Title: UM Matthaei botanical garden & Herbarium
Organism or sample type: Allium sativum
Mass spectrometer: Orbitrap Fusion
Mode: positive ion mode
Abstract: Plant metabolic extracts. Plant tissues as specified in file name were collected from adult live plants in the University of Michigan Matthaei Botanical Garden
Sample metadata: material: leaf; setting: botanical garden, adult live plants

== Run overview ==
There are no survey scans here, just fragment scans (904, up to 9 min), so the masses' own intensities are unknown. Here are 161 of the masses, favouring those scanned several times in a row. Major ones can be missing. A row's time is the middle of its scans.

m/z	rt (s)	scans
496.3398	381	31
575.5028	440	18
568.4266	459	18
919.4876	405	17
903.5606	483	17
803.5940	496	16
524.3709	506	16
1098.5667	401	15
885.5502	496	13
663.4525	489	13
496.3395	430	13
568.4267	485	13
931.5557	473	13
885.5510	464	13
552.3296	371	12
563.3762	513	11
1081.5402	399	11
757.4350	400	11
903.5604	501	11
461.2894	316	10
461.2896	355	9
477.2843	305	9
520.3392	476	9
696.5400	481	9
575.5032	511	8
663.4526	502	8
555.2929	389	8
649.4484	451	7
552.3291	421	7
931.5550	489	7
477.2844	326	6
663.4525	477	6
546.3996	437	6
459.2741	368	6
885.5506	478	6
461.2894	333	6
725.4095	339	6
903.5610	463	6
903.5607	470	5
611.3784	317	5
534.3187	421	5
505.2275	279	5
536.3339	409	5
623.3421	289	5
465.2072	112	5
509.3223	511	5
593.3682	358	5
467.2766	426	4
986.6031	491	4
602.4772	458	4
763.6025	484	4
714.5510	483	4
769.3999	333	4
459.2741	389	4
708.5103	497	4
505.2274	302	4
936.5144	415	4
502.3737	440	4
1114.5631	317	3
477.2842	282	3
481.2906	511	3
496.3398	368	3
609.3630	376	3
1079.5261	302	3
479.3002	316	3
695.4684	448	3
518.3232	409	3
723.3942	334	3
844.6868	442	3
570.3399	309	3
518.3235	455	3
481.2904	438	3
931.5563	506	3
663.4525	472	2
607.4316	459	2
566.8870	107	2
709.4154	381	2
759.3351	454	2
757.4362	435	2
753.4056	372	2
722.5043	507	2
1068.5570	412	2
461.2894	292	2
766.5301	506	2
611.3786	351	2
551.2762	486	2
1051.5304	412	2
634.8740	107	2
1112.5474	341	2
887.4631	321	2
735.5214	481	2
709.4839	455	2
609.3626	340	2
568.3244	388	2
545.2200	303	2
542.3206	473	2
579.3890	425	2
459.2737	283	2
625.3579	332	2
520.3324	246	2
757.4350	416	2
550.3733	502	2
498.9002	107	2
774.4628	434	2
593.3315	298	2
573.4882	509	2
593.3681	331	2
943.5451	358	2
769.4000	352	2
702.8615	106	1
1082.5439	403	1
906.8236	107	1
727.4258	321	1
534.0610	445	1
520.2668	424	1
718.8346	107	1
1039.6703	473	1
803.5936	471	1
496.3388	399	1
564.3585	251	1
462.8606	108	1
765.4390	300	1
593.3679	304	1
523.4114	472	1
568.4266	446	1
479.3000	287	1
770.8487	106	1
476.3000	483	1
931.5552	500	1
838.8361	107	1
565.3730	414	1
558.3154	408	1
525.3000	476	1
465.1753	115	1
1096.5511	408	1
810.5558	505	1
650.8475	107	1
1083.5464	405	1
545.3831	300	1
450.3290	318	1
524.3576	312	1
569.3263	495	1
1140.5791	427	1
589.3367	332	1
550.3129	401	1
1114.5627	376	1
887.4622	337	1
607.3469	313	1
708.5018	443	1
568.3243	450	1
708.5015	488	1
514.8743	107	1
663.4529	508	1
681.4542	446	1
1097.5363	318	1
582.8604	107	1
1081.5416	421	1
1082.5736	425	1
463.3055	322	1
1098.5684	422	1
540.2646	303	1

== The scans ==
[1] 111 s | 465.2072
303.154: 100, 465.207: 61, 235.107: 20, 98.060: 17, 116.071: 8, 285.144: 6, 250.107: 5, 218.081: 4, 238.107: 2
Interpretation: Tentatively COC1=C(NC(CCC(N)=O)COC2OC(CO)C(O)C(O)C2O)CC(O)(CO)CC1=O or a related isomer (C19H32N2O11, [M+H]+). Estimated probability 0.51.
Peak formulas, by exact mass:
- 98.060 C5H8NO+
- 116.071 C5H10NO2+
- 218.081 C12H12NO3+
- 235.107 C12H15N2O3+
- 250.107 C13H16NO4+
- 285.144 C13H21N2O5+
- 303.154 C13H23N2O6+
- 465.207 precursor
Structure candidates for C19H32N2O11 [M+H]+, most likely first:
- COC1=C(NC(CCC(N)=O)COC2OC(CO)C(O)C(O)C2O)CC(O)(CO)CC1=O (0.26)
- COC1=C(NC(CCC(N)=O)COC2C(CO)OC(O)C(O)C2O)CC(O)(CO)CC1=O (0.13)
- something else (0.61)

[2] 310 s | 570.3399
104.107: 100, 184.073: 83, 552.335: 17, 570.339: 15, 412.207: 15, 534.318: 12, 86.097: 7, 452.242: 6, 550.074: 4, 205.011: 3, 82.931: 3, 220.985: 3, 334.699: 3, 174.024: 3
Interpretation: A weak lead: LPC 18:1;O3, C26H52NO10P, [M+H]+. Estimated probability 0.94.
Peak formulas, by exact mass:
- 86.097 C5H12N+
- 104.107 C5H14NO+
- 184.073 C5H15NO4P+
- 452.242 C20H39NO8P+
- 534.318 C26H49NO8P+ (2 H2O lost)
- 570.339 precursor

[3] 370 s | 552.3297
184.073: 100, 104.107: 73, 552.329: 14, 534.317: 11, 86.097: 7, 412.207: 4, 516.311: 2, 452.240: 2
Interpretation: A weak lead: LPC 18:2;O2, C26H50NO9P, [M+H]+. Estimated probability 0.91.
Peak formulas, by exact mass:
- 86.097 C5H12N+
- 104.107 C5H14NO+
- 184.073 C5H15NO4P+
- 534.317 C26H49NO8P+ (H2O lost)
- 552.329 precursor

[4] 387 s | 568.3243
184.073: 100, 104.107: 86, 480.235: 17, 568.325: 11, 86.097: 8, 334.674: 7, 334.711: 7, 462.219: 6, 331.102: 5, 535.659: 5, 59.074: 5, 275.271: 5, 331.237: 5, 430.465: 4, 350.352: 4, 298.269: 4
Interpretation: A weak lead: PC 18:1;O2, C26H50NO10P, [M+H]+. Estimated probability 0.80.
Peak formulas, by exact mass:
- 86.097 C5H12N+
- 104.107 C5H14NO+
- 184.073 C5H15NO4P+
- 480.235 C21H39NO9P+ (C5H12O lost)
- 568.325 precursor

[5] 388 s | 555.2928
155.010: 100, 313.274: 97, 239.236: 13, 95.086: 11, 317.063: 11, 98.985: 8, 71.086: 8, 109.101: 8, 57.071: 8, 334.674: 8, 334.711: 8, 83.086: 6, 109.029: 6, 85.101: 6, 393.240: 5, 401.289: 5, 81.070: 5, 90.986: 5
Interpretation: Likely the lipid LPI 16:0 (C25H49O12P, [M+H-H2O]+). Estimated probability 0.72.
Peak formulas, by exact mass:
- 57.071 C4H9+
- 71.086 C5H11+
- 81.070 C6H9+
- 83.086 C6H11+
- 85.101 C6H13+
- 95.086 C7H11+
- 98.985 H4O4P+
- 109.029 C6H5O2+
- 109.101 C8H13+
- 155.010 C3H8O5P+
- 239.236 C16H31O+
- 313.274 C19H37O3+
- 317.063 C9H18O10P+
- 393.240 C19H38O6P+
- 401.289 C22H41O6+

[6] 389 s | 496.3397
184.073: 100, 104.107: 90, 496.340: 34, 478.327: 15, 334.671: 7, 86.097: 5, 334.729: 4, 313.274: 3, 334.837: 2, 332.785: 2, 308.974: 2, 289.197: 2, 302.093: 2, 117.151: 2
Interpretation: lysophosphatidylcholine; LPC 16:0; C24H50NO7P; [M+H]+.
Peak formulas, by exact mass:
- 86.097 C5H12N+
- 104.107 C5H14NO+
- 184.073 C5H15NO4P+
- 496.340 precursor

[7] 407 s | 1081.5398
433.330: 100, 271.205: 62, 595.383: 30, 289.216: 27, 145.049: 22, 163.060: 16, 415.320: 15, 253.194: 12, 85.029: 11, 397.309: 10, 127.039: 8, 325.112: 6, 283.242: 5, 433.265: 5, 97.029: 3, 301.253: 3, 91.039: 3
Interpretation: Tentatively CC(CCC1(O)OC2CC3C4CCC5CC(OC6OC(CO)C(OC7OC(CO)C(O)C(O)C7OC7OC(CO)C(O)C(O)C7O)C(O)C6O)C(O)CC5(C)C4CCC3(C)C2C1C)COC1OC(CO)C(O)C(O)C1O or a related isomer (C51H86O25, [M+H-H2O]+). Estimated probability 0.52. Likely class: Steroids and steroid derivatives.
Peak formulas, by exact mass:
- 85.029 C4H5O2+
- 127.039 C6H7O3+
- 145.049 C6H9O4+
- 163.060 C6H11O5+
- 253.194 C19H25+
- 271.205 C19H27O+
- 283.242 C21H31+
- 289.216 C19H29O2+
- 325.112 C12H21O10+
- 397.309 C27H41O2+
- 415.320 C27H43O3+
- 433.330 C27H45O4+
- 595.383 C33H55O9+

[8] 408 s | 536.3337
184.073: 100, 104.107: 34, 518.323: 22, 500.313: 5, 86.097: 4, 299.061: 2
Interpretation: A weak lead: LPC 18:2;O, C26H50NO8P, [M+H]+. Estimated probability 0.95.
Peak formulas, by exact mass:
- 104.107 C5H14NO+
- 184.073 C5H15NO4P+
- 500.313 C26H47NO6P+ (2 H2O lost)
- 518.323 C26H49NO7P+ (H2O lost)

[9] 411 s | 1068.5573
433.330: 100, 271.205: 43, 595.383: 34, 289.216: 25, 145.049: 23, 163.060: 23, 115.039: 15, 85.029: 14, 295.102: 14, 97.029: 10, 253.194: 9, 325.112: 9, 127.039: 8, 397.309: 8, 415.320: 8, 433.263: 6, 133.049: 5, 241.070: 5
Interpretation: Tentatively CC1CCC2(OC1)OC1CC3C4CCC5CC(OC6OC(CO)C(OC7OC(CO)C(OC8OCC(O)C(O)C8O)C(O)C7OC7OC(CO)C(O)C(O)C7O)C(O)C6O)C(O)CC5(C)C4CCC3(C)C1C2C or a related isomer (C50H82O23, [M+NH4]+). Estimated probability 0.52. Likely class: Steroids and steroid derivatives.
Peak formulas, by exact mass:
- 85.029 C4H5O2+
- 97.029 C5H5O2+
- 115.039 C5H7O3+
- 127.039 C6H7O3+
- 133.049 C5H9O4+
- 145.049 C6H9O4+
- 163.060 C6H11O5+
- 241.070 C11H13O6+
- 253.194 C19H25+
- 271.205 C19H27O+
- 289.216 C19H29O2+
- 295.102 C11H19O9+
- 325.112 C12H21O10+
- 397.309 C27H41O2+
- 415.320 C27H43O3+
- 433.330 C27H45O4+
- 595.383 C33H55O9+

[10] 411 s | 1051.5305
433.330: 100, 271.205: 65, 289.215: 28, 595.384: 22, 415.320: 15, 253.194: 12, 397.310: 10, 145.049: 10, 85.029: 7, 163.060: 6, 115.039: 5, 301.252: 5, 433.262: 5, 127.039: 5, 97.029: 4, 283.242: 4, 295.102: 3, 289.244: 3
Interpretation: Appears at about the same time as scan 9, and the two masses fit one molecule, C50H82O23, as [M+NH4]+ there and [M+H]+ here. Without that clue: Tentatively Gitonin, CC1CCC2(OC1)OC1CC3C4CCC5CC(OC6OC(CO)C(OC7OC(CO)C(O)C(OC8OCC(O)C(O)C8O)C7OC7OC(CO)C(O)C(O)C7O)C(O)C6O)C(O)CC5(C)C4CCC3(C)C1C2C or a related isomer (C50H82O23, [M+H]+). Estimated probability 0.52. Likely class: Steroids and steroid derivatives.
Peak formulas, by exact mass:
- 85.029 C4H5O2+
- 97.029 C5H5O2+
- 115.039 C5H7O3+
- 127.039 C6H7O3+
- 145.049 C6H9O4+
- 163.060 C6H11O5+
- 253.194 C19H25+
- 271.205 C19H27O+
- 289.215 C19H29O2+
- 301.252 C21H33O+
- 397.310 C27H41O2+
- 415.320 C27H43O3+
- 433.330 C27H45O4+
- 595.384 C33H55O9+
Structure candidates for C50H82O23 [M+H]+, most likely first:
- Gitonin, CC1CCC2(OC1)OC1CC3C4CCC5CC(OC6OC(CO)C(OC7OC(CO)C(O)C(OC8OCC(O)C(O)C8O)C7OC7OC(CO)C(O)C(O)C7O)C(O)C6O)C(O)CC5(C)C4CCC3(C)C1C2C (0.14)
- something else (0.86)

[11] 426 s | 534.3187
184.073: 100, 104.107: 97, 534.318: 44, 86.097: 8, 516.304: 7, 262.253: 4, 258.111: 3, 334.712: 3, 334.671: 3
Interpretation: Likely the lipid PC 18:2 (C26H48NO8P, [M+H]+). Estimated probability 0.88.
Peak formulas, by exact mass:
- 86.097 C5H12N+
- 104.107 C5H14NO+
- 184.073 C5H15NO4P+
- 534.318 precursor

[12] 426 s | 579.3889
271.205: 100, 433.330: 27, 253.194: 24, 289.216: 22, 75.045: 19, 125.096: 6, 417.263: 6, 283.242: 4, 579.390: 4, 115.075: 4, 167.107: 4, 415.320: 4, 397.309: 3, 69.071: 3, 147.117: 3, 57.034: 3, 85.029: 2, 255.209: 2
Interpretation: Tentatively CC1CCC2(OC1)OC1CC3C4CC(OC5OC(C)C(O)C(O)C5O)C5CC(O)CCC5(C)C4CCC3(C)C1C2C or a related isomer (C33H54O8, [M+H]+). Estimated probability 0.50. Likely class: Steroids and steroid derivatives.
Peak formulas, by exact mass:
- 75.045 C3H7O2+
- 115.075 C6H11O2+
- 125.096 C8H13O+
- 253.194 C19H25+
- 271.205 C19H27O+
- 283.242 C21H31+
- 289.216 C19H29O2+
- 417.263 C25H37O5+
- 433.330 C27H45O4+
- 579.390 precursor

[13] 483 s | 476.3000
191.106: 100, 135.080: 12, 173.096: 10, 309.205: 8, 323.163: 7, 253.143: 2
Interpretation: [M+NH4]+ of C27H38O6, probably CCCCOCCOCC(O)COc1ccc(C(C)(C)c2ccc(OCC3CO3)cc2)cc1. Estimated probability 0.78. Likely class: Benzene and substituted derivatives.
Peak formulas, by exact mass:
- 135.080 C9H11O+
- 173.096 C12H13O+
- 191.106 C12H15O2+
- 309.205 C18H29O4+
Structure candidates for C27H38O6 [M+NH4]+, most likely first:
- CCCCOCCOCC(O)COc1ccc(C(C)(C)c2ccc(OCC3CO3)cc2)cc1 (0.78)
- something else (0.22)

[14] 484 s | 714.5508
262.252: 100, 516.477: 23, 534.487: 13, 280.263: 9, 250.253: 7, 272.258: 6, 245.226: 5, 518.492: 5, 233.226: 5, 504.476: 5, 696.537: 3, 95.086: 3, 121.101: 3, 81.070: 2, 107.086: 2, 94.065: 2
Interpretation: A weak lead: HexCer 34:2;O3, C40H75NO9, [M+H]+. Estimated probability 0.63.
Peak formulas, by exact mass:
- 233.226 C17H29+
- 245.226 C18H29+
- 250.253 C17H32N+
- 262.252 C18H32N+
- 272.258 C16H34NO2+
- 280.263 C18H34NO+
- 504.476 C33H62NO2+
- 516.477 C34H62NO2+
- 518.492 C34H64NO2+
- 534.487 C34H64NO3+

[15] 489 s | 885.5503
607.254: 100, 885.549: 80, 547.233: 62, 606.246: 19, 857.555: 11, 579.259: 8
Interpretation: Tentatively Pheophytin-b, C=Cc1c(C)c2cc3nc(c4c5[nH]c(cc6nc(cc1[nH]2)C(C=O)=C6CC)c(C)c5C(=O)C4C(=O)OC)C(CCC(=O)OCC=C(C)CCCC(C)CCCC(C)CCCC(C)C)C3C or a related isomer (C55H72N4O6, [M+H]+). Estimated probability 0.67. Likely class: Tetrapyrroles and derivatives.
Peak formulas, by exact mass:
- 547.233 C33H31N4O4+
- 579.259 C34H35N4O5+
- 606.246 C35H34N4O6+•
- 607.254 C35H35N4O6+
- 857.555 C54H73N4O5+ (CO lost)
- 885.549 precursor

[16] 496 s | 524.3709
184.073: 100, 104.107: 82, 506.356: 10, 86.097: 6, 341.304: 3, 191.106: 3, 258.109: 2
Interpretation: Lipid: LPC 18:0 (C26H54NO7P, [M+H]+).
Peak formulas, by exact mass:
- 86.097 C5H12N+
- 104.107 C5H14NO+
- 184.073 C5H15NO4P+

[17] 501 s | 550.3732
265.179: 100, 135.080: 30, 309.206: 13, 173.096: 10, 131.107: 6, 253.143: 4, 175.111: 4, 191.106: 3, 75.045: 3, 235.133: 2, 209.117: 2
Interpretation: Tentatively CCCCOCCOCC(O)COc1ccc(C(C)(C)c2ccc(OCC(O)COCCCC)cc2)cc1 (C31H48O7, [M+NH4]+). Estimated probability 0.65. Likely class: Benzene and substituted derivatives.
Peak formulas, by exact mass:
- 131.107 C7H15O2+
- 135.080 C9H11O+
- 173.096 C12H13O+
- 175.111 C12H15O+
- 253.143 C14H21O4+
- 265.179 C16H25O3+
- 309.206 C18H29O4+
Structure candidates for C31H48O7 [M+NH4]+, most likely first:
- CCCCOCCOCC(O)COc1ccc(C(C)(C)c2ccc(OCC(O)COCCCC)cc2)cc1 (0.65)
- CC(C)COCCOCC(O)COc1ccc(C(C)(C)c2ccc(OCC(O)COCC(C)C)cc2)cc1 (in silico) (0.03)
- something else (0.32)

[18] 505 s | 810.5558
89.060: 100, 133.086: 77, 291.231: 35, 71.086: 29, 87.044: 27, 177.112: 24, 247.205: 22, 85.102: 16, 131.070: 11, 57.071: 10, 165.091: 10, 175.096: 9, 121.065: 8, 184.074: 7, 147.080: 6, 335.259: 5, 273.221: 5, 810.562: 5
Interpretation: Tentatively CCCCCCCCCc1ccc(OCCOCCOCCOCCOCCOCCOCCOCCOCCOCCOCCOCCOCCO)cc1 or a related isomer (C41H76O14, [M+NH4]+). Estimated probability 0.52.
Peak formulas, by exact mass:
- 57.071 C4H9+
- 71.086 C5H11+
- 85.102 C6H13+
- 87.044 C4H7O2+
- 89.060 C4H9O2+
- 121.065 C8H9O+
- 131.070 C6H11O3+
- 133.086 C6H13O3+
- 147.080 C10H11O+
- 165.091 C10H13O2+
- 175.096 C8H15O4+
- 177.112 C8H17O4+
- 247.205 C17H27O+
- 273.221 C19H29O+
- 291.231 C19H31O2+
- 335.259 C21H35O3+
- 810.562 precursor
Structure candidates for C41H76O14 [M+NH4]+, most likely first:
- CCCCCCCCCc1ccc(OCCOCCOCCOCCOCCOCCOCCOCCOCCOCCOCCOCCOCCO)cc1 (0.23)
- CCCCCCC(C)(C)c1ccc(OCCOCCOCCOCCOCCOCCOCCOCCOCCOCCOCCOCCOCCO)cc1 (0.05)
- CCC(C)CCC(CC)c1ccc(OCCOCCOCCOCCOCCOCCOCCOCCOCCOCCOCCOCCOCCO)cc1 (0.05)
- CCCCCC(C)(CC)c1ccc(OCCOCCOCCOCCOCCOCCOCCOCCOCCOCCOCCOCCOCCO)cc1 (0.03)
- something else (0.64)

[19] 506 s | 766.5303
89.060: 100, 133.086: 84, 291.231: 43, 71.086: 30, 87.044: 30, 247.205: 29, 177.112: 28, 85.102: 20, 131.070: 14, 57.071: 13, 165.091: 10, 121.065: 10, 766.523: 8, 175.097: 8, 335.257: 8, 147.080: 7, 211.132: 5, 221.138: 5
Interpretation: Tentatively CCCCCCCCCc1ccc(OCCOCCOCCOCCOCCOCCOCCOCCOCCOCCOCCOCCO)cc1 or a related isomer (C39H72O13, [M+NH4]+). Estimated probability 0.52.
Peak formulas, by exact mass:
- 57.071 C4H9+
- 71.086 C5H11+
- 85.102 C6H13+
- 87.044 C4H7O2+
- 89.060 C4H9O2+
- 121.065 C8H9O+
- 131.070 C6H11O3+
- 133.086 C6H13O3+
- 147.080 C10H11O+
- 165.091 C10H13O2+
- 175.097 C8H15O4+
- 177.112 C8H17O4+
- 221.138 C10H21O5+
- 247.205 C17H27O+
- 291.231 C19H31O2+
- 766.523 precursor
Structure candidates for C39H72O13 [M+NH4]+, most likely first:
- CCCCCCCCCc1ccc(OCCOCCOCCOCCOCCOCCOCCOCCOCCOCCOCCOCCO)cc1 (0.33)
- CCCCCCC(C)(C)c1ccc(OCCOCCOCCOCCOCCOCCOCCOCCOCCOCCOCCOCCO)cc1 (0.04)
- something else (0.63)

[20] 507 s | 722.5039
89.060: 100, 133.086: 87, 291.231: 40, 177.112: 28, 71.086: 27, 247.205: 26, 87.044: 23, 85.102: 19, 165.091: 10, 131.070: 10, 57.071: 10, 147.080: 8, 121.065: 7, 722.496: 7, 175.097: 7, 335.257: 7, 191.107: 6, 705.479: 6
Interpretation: Tentatively CCCCCCCCCc1ccc(OCCOCCOCCOCCOCCOCCOCCOCCOCCOCCOCCO)cc1 or a related isomer (C37H68O12, [M+NH4]+). Estimated probability 0.52. Likely class: Phenol ethers.
Peak formulas, by exact mass:
- 57.071 C4H9+
- 71.086 C5H11+
- 85.102 C6H13+
- 87.044 C4H7O2+
- 89.060 C4H9O2+
- 121.065 C8H9O+
- 131.070 C6H11O3+
- 133.086 C6H13O3+
- 147.080 C10H11O+
- 165.091 C10H13O2+
- 175.097 C8H15O4+
- 177.112 C8H17O4+
- 191.107 C12H15O2+
- 247.205 C17H27O+
- 291.231 C19H31O2+
- 335.257 C21H35O3+
- 705.479 C37H69O12+ (NH3 lost)
Structure candidates for C37H68O12 [M+NH4]+, most likely first:
- CCCCCCCCCc1ccc(OCCOCCOCCOCCOCCOCCOCCOCCOCCOCCOCCO)cc1 (0.37)
- CCCCCCC(C)(C)c1ccc(OCCOCCOCCOCCOCCOCCOCCOCCOCCOCCOCCO)cc1 (0.11)
- CCC(C)CCC(CC)c1ccc(OCCOCCOCCOCCOCCOCCOCCOCCOCCOCCOCCO)cc1 (0.06)
- something else (0.46)

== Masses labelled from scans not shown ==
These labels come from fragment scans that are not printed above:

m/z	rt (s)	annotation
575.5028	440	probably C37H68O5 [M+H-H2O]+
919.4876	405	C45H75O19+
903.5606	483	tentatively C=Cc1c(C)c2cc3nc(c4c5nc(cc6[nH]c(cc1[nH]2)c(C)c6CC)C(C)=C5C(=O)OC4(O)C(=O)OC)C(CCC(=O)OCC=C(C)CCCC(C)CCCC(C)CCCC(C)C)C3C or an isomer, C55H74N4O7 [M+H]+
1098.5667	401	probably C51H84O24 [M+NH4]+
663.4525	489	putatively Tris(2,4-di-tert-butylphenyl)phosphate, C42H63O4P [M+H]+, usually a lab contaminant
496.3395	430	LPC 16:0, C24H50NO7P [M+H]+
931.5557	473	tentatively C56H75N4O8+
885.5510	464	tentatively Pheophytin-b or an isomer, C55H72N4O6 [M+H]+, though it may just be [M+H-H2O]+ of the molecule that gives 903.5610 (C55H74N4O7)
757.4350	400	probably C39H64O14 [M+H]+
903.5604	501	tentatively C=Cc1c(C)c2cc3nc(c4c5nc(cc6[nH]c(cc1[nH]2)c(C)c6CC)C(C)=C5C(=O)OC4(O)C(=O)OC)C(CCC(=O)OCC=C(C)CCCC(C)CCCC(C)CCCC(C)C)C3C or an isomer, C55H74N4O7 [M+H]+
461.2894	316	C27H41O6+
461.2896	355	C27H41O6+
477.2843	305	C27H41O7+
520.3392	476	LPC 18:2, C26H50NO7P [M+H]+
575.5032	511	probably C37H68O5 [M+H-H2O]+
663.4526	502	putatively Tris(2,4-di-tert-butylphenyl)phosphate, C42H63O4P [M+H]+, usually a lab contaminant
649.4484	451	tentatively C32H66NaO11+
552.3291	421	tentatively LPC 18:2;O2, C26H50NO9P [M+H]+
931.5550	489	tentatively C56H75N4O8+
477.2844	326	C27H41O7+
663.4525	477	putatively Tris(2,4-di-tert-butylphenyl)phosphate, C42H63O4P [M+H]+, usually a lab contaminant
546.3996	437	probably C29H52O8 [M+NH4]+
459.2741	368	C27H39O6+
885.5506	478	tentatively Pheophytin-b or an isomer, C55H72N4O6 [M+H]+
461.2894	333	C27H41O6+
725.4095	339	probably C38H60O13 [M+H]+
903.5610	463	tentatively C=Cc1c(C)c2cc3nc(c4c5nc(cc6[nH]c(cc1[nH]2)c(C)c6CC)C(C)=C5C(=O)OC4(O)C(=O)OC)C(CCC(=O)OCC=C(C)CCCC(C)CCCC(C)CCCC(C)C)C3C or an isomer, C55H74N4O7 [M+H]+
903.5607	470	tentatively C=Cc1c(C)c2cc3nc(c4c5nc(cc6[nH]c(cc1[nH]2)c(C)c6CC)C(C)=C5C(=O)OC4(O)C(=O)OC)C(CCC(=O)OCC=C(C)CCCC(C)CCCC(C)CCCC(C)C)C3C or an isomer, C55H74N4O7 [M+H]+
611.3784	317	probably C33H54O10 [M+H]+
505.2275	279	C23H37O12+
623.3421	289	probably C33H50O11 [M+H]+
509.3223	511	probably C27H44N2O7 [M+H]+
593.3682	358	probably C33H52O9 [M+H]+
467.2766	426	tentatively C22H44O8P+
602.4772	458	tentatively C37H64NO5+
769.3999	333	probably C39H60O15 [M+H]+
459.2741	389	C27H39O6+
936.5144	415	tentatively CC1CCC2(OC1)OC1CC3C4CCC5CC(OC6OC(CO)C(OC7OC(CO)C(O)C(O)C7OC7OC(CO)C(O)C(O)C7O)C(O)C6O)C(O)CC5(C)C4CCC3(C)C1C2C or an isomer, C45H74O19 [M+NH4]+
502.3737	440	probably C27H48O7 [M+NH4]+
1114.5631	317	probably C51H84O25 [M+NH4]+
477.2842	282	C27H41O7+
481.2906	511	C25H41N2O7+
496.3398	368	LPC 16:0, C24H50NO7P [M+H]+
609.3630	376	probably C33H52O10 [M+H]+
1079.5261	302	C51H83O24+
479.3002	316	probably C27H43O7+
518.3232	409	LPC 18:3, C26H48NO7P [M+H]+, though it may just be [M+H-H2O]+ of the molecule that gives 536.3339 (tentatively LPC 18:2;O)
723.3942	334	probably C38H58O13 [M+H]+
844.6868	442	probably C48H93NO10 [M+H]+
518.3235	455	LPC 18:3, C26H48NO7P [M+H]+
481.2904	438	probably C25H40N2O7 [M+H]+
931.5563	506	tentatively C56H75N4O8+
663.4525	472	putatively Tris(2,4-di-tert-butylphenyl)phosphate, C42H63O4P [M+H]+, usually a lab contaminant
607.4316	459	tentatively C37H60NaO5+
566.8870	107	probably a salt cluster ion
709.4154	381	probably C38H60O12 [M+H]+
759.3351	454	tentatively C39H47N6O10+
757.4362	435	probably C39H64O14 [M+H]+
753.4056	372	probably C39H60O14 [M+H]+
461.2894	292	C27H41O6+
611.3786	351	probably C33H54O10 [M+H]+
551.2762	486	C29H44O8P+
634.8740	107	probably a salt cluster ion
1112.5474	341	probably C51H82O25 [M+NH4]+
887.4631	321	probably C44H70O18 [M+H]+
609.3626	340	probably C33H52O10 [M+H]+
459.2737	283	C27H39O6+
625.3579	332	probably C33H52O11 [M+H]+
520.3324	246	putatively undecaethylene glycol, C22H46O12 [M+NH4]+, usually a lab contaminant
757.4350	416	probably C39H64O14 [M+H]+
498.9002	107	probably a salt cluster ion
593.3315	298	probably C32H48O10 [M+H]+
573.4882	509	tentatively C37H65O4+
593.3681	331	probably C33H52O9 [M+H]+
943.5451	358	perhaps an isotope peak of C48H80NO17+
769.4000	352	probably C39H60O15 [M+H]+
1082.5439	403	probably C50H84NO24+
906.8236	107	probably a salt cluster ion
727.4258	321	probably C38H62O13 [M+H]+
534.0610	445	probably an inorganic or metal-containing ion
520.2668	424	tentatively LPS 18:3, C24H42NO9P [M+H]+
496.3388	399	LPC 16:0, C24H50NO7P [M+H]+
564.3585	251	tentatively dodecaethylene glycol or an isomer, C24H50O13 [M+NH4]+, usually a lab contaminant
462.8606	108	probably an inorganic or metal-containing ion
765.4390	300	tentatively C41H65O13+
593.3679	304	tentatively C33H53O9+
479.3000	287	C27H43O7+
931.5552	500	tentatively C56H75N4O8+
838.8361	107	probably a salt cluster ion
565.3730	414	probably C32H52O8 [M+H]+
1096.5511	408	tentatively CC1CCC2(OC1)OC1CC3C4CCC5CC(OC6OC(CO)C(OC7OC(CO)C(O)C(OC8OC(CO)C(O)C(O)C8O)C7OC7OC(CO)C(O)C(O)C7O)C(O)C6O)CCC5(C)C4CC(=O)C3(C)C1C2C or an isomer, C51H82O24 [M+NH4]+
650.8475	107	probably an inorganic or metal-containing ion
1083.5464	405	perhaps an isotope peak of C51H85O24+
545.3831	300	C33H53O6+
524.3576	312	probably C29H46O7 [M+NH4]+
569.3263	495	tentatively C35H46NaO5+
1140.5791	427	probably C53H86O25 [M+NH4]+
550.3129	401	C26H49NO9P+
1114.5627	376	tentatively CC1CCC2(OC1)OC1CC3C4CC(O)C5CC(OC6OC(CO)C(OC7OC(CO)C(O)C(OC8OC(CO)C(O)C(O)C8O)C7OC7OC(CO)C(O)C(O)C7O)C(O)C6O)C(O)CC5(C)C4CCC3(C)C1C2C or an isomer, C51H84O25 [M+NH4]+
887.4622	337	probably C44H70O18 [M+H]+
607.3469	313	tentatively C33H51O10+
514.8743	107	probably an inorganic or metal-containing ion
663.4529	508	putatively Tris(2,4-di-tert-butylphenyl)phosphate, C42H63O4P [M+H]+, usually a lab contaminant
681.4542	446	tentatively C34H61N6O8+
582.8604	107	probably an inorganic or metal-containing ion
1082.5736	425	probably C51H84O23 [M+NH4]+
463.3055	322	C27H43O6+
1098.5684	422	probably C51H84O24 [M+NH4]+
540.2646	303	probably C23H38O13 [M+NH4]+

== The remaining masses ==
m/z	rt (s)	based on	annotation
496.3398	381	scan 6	LPC 16:0, C24H50NO7P [M+H]+
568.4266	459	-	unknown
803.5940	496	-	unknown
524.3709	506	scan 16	LPC 18:0, C26H54NO7P [M+H]+
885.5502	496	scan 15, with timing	tentatively Pheophytin-b or an isomer, C55H72N4O6 [M+H]+, though it may just be [M+H-H2O]+ of the molecule that gives 903.5604 (C55H74N4O7)
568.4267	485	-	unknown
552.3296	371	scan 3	tentatively LPC 18:2;O2, C26H50NO9P [M+H]+
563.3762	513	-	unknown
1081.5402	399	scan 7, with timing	tentatively CC(CCC1(O)OC2CC3C4CCC5CC(OC6OC(CO)C(OC7OC(CO)C(O)C(O)C7OC7OC(CO)C(O)C(O)C7O)C(O)C6O)C(O)CC5(C)C4CCC3(C)C2C1C)COC1OC(CO)C(O)C(O)C1O or an isomer, C51H86O25 [M+H-H2O]+, though it may just be [M+H]+ of the molecule that gives 1098.5667 (C51H84O24)
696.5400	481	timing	probably [M+H-H2O]+ of the molecule that gives 714.5510 (tentatively HexCer 34:2;O3)
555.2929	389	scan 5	likely LPI 16:0, C25H49O12P [M+H-H2O]+
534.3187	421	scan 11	likely PC 18:2, C26H48NO8P [M+H]+
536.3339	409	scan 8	tentatively LPC 18:2;O, C26H50NO8P [M+H]+
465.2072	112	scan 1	tentatively COC1=C(NC(CCC(N)=O)COC2OC(CO)C(O)C(O)C2O)CC(O)(CO)CC1=O or an isomer, C19H32N2O11 [M+H]+
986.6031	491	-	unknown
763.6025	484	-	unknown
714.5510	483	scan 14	tentatively HexCer 34:2;O3, C40H75NO9 [M+H]+
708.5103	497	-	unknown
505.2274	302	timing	probably [M+H-H2O]+ of the molecule that gives 540.2646 (C23H38O13)
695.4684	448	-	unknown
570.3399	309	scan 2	tentatively LPC 18:1;O3, C26H52NO10P [M+H]+
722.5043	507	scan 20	tentatively CCCCCCCCCc1ccc(OCCOCCOCCOCCOCCOCCOCCOCCOCCOCCOCCO)cc1 or an isomer, C37H68O12 [M+NH4]+, usually a lab contaminant
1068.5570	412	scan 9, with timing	tentatively CC1CCC2(OC1)OC1CC3C4CCC5CC(OC6OC(CO)C(OC7OC(CO)C(OC8OCC(O)C(O)C8O)C(O)C7OC7OC(CO)C(O)C(O)C7O)C(O)C6O)C(O)CC5(C)C4CCC3(C)C1C2C or an isomer, C50H82O23 [M+NH4]+, though it may just be [M+NH4]+ of the molecule that gives 1051.5304 (tentatively Gitonin or an isomer)
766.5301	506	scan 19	tentatively CCCCCCCCCc1ccc(OCCOCCOCCOCCOCCOCCOCCOCCOCCOCCOCCOCCO)cc1 or an isomer, C39H72O13 [M+NH4]+, usually a lab contaminant
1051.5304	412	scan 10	tentatively Gitonin or an isomer, C50H82O23 [M+H]+
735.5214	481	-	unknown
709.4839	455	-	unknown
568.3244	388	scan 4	tentatively PC 18:1;O2, C26H50NO10P [M+H]+
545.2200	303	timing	probably [M+Na]+ of the molecule that gives 540.2646 (C23H38O13)
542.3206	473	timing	probably [M+Na]+ of the molecule that gives 520.3392 (LPC 18:2)
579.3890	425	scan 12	tentatively CC1CCC2(OC1)OC1CC3C4CC(OC5OC(C)C(O)C(O)C5O)C5CC(O)CCC5(C)C4CCC3(C)C1C2C or an isomer, C33H54O8 [M+H]+
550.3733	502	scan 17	tentatively CCCCOCCOCC(O)COc1ccc(C(C)(C)c2ccc(OCC(O)COCCCC)cc2)cc1, C31H48O7 [M+NH4]+, usually a lab contaminant
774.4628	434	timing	probably [M+NH4]+ of the molecule that gives 757.4362 (C39H64O14)
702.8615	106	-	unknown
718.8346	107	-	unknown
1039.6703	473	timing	probably [2M+H]+ of the molecule that gives 520.3392 (LPC 18:2)
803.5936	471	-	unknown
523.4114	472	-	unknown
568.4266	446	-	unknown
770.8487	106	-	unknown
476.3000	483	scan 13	likely CCCCOCCOCC(O)COc1ccc(C(C)(C)c2ccc(OCC3CO3)cc2)cc1, C27H38O6 [M+NH4]+, usually a lab contaminant
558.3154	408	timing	probably [M+Na]+ of the molecule that gives 536.3339 (tentatively LPC 18:2;O)
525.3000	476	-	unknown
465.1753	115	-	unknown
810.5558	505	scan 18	tentatively CCCCCCCCCc1ccc(OCCOCCOCCOCCOCCOCCOCCOCCOCCOCCOCCOCCOCCO)cc1 or an isomer, C41H76O14 [M+NH4]+, usually a lab contaminant
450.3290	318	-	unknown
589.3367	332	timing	probably [M+H-2H2O]+ of the molecule that gives 625.3579 (C33H52O11)
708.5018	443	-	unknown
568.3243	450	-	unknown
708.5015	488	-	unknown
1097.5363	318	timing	probably [M+H]+ of the molecule that gives 1114.5631 (C51H84O25)
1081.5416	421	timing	probably [M+H]+ of the molecule that gives 1098.5684 (C51H84O24)

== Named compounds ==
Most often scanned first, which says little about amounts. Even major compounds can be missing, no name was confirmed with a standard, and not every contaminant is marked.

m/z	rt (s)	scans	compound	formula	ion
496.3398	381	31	LPC 16:0	C24H50NO7P	[M+H]+
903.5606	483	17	tentatively C=Cc1c(C)c2cc3nc(c4c5nc(cc6[nH]c(cc1[nH]2)c(C)c6CC)C(C)=C5C(=O)OC4(O)C(=O)OC)C(CCC(=O)OCC=C(C)CCCC(C)CCCC(C)CCCC(C)C)C3C or an isomer	C55H74N4O7	[M+H]+
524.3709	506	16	LPC 18:0	C26H54NO7P	[M+H]+
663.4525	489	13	putatively Tris(2,4-di-tert-butylphenyl)phosphate, usually a lab contaminant	C42H63O4P	[M+H]+
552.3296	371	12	tentatively LPC 18:2;O2	C26H50NO9P	[M+H]+
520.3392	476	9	LPC 18:2	C26H50NO7P	[M+H]+
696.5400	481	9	tentatively HexCer 34:2;O3	C40H75NO9	probably [M+H-H2O]+
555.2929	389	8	likely LPI 16:0	C25H49O12P	[M+H-H2O]+
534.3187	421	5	likely PC 18:2	C26H48NO8P	[M+H]+
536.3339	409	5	tentatively LPC 18:2;O	C26H50NO8P	[M+H]+
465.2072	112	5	tentatively COC1=C(NC(CCC(N)=O)COC2OC(CO)C(O)C(O)C2O)CC(O)(CO)CC1=O or an isomer	C19H32N2O11	[M+H]+
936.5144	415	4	tentatively CC1CCC2(OC1)OC1CC3C4CCC5CC(OC6OC(CO)C(OC7OC(CO)C(O)C(O)C7OC7OC(CO)C(O)C(O)C7O)C(O)C6O)C(O)CC5(C)C4CCC3(C)C1C2C or an isomer	C45H74O19	[M+NH4]+
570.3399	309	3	tentatively LPC 18:1;O3	C26H52NO10P	[M+H]+
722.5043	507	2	tentatively CCCCCCCCCc1ccc(OCCOCCOCCOCCOCCOCCOCCOCCOCCOCCOCCO)cc1 or an isomer, usually a lab contaminant	C37H68O12	[M+NH4]+
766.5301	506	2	tentatively CCCCCCCCCc1ccc(OCCOCCOCCOCCOCCOCCOCCOCCOCCOCCOCCOCCO)cc1 or an isomer, usually a lab contaminant	C39H72O13	[M+NH4]+
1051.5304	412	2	tentatively Gitonin or an isomer	C50H82O23	[M+H]+
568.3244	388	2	tentatively PC 18:1;O2	C26H50NO10P	[M+H]+
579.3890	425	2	tentatively CC1CCC2(OC1)OC1CC3C4CC(OC5OC(C)C(O)C(O)C5O)C5CC(O)CCC5(C)C4CCC3(C)C1C2C or an isomer	C33H54O8	[M+H]+
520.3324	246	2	putatively undecaethylene glycol, usually a lab contaminant	C22H46O12	[M+NH4]+
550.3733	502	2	tentatively CCCCOCCOCC(O)COc1ccc(C(C)(C)c2ccc(OCC(O)COCCCC)cc2)cc1, usually a lab contaminant	C31H48O7	[M+NH4]+
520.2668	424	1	tentatively LPS 18:3	C24H42NO9P	[M+H]+
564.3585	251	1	tentatively dodecaethylene glycol or an isomer, usually a lab contaminant	C24H50O13	[M+NH4]+
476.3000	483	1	likely CCCCOCCOCC(O)COc1ccc(C(C)(C)c2ccc(OCC3CO3)cc2)cc1, usually a lab contaminant	C27H38O6	[M+NH4]+
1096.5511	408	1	tentatively CC1CCC2(OC1)OC1CC3C4CCC5CC(OC6OC(CO)C(OC7OC(CO)C(O)C(OC8OC(CO)C(O)C(O)C8O)C7OC7OC(CO)C(O)C(O)C7O)C(O)C6O)CCC5(C)C4CC(=O)C3(C)C1C2C or an isomer	C51H82O24	[M+NH4]+
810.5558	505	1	tentatively CCCCCCCCCc1ccc(OCCOCCOCCOCCOCCOCCOCCOCCOCCOCCOCCOCCOCCO)cc1 or an isomer, usually a lab contaminant	C41H76O14	[M+NH4]+
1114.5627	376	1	tentatively CC1CCC2(OC1)OC1CC3C4CC(O)C5CC(OC6OC(CO)C(OC7OC(CO)C(O)C(OC8OC(CO)C(O)C(O)C8O)C7OC7OC(CO)C(O)C(O)C7O)C(O)C6O)C(O)CC5(C)C4CCC3(C)C1C2C or an isomer	C51H84O25	[M+NH4]+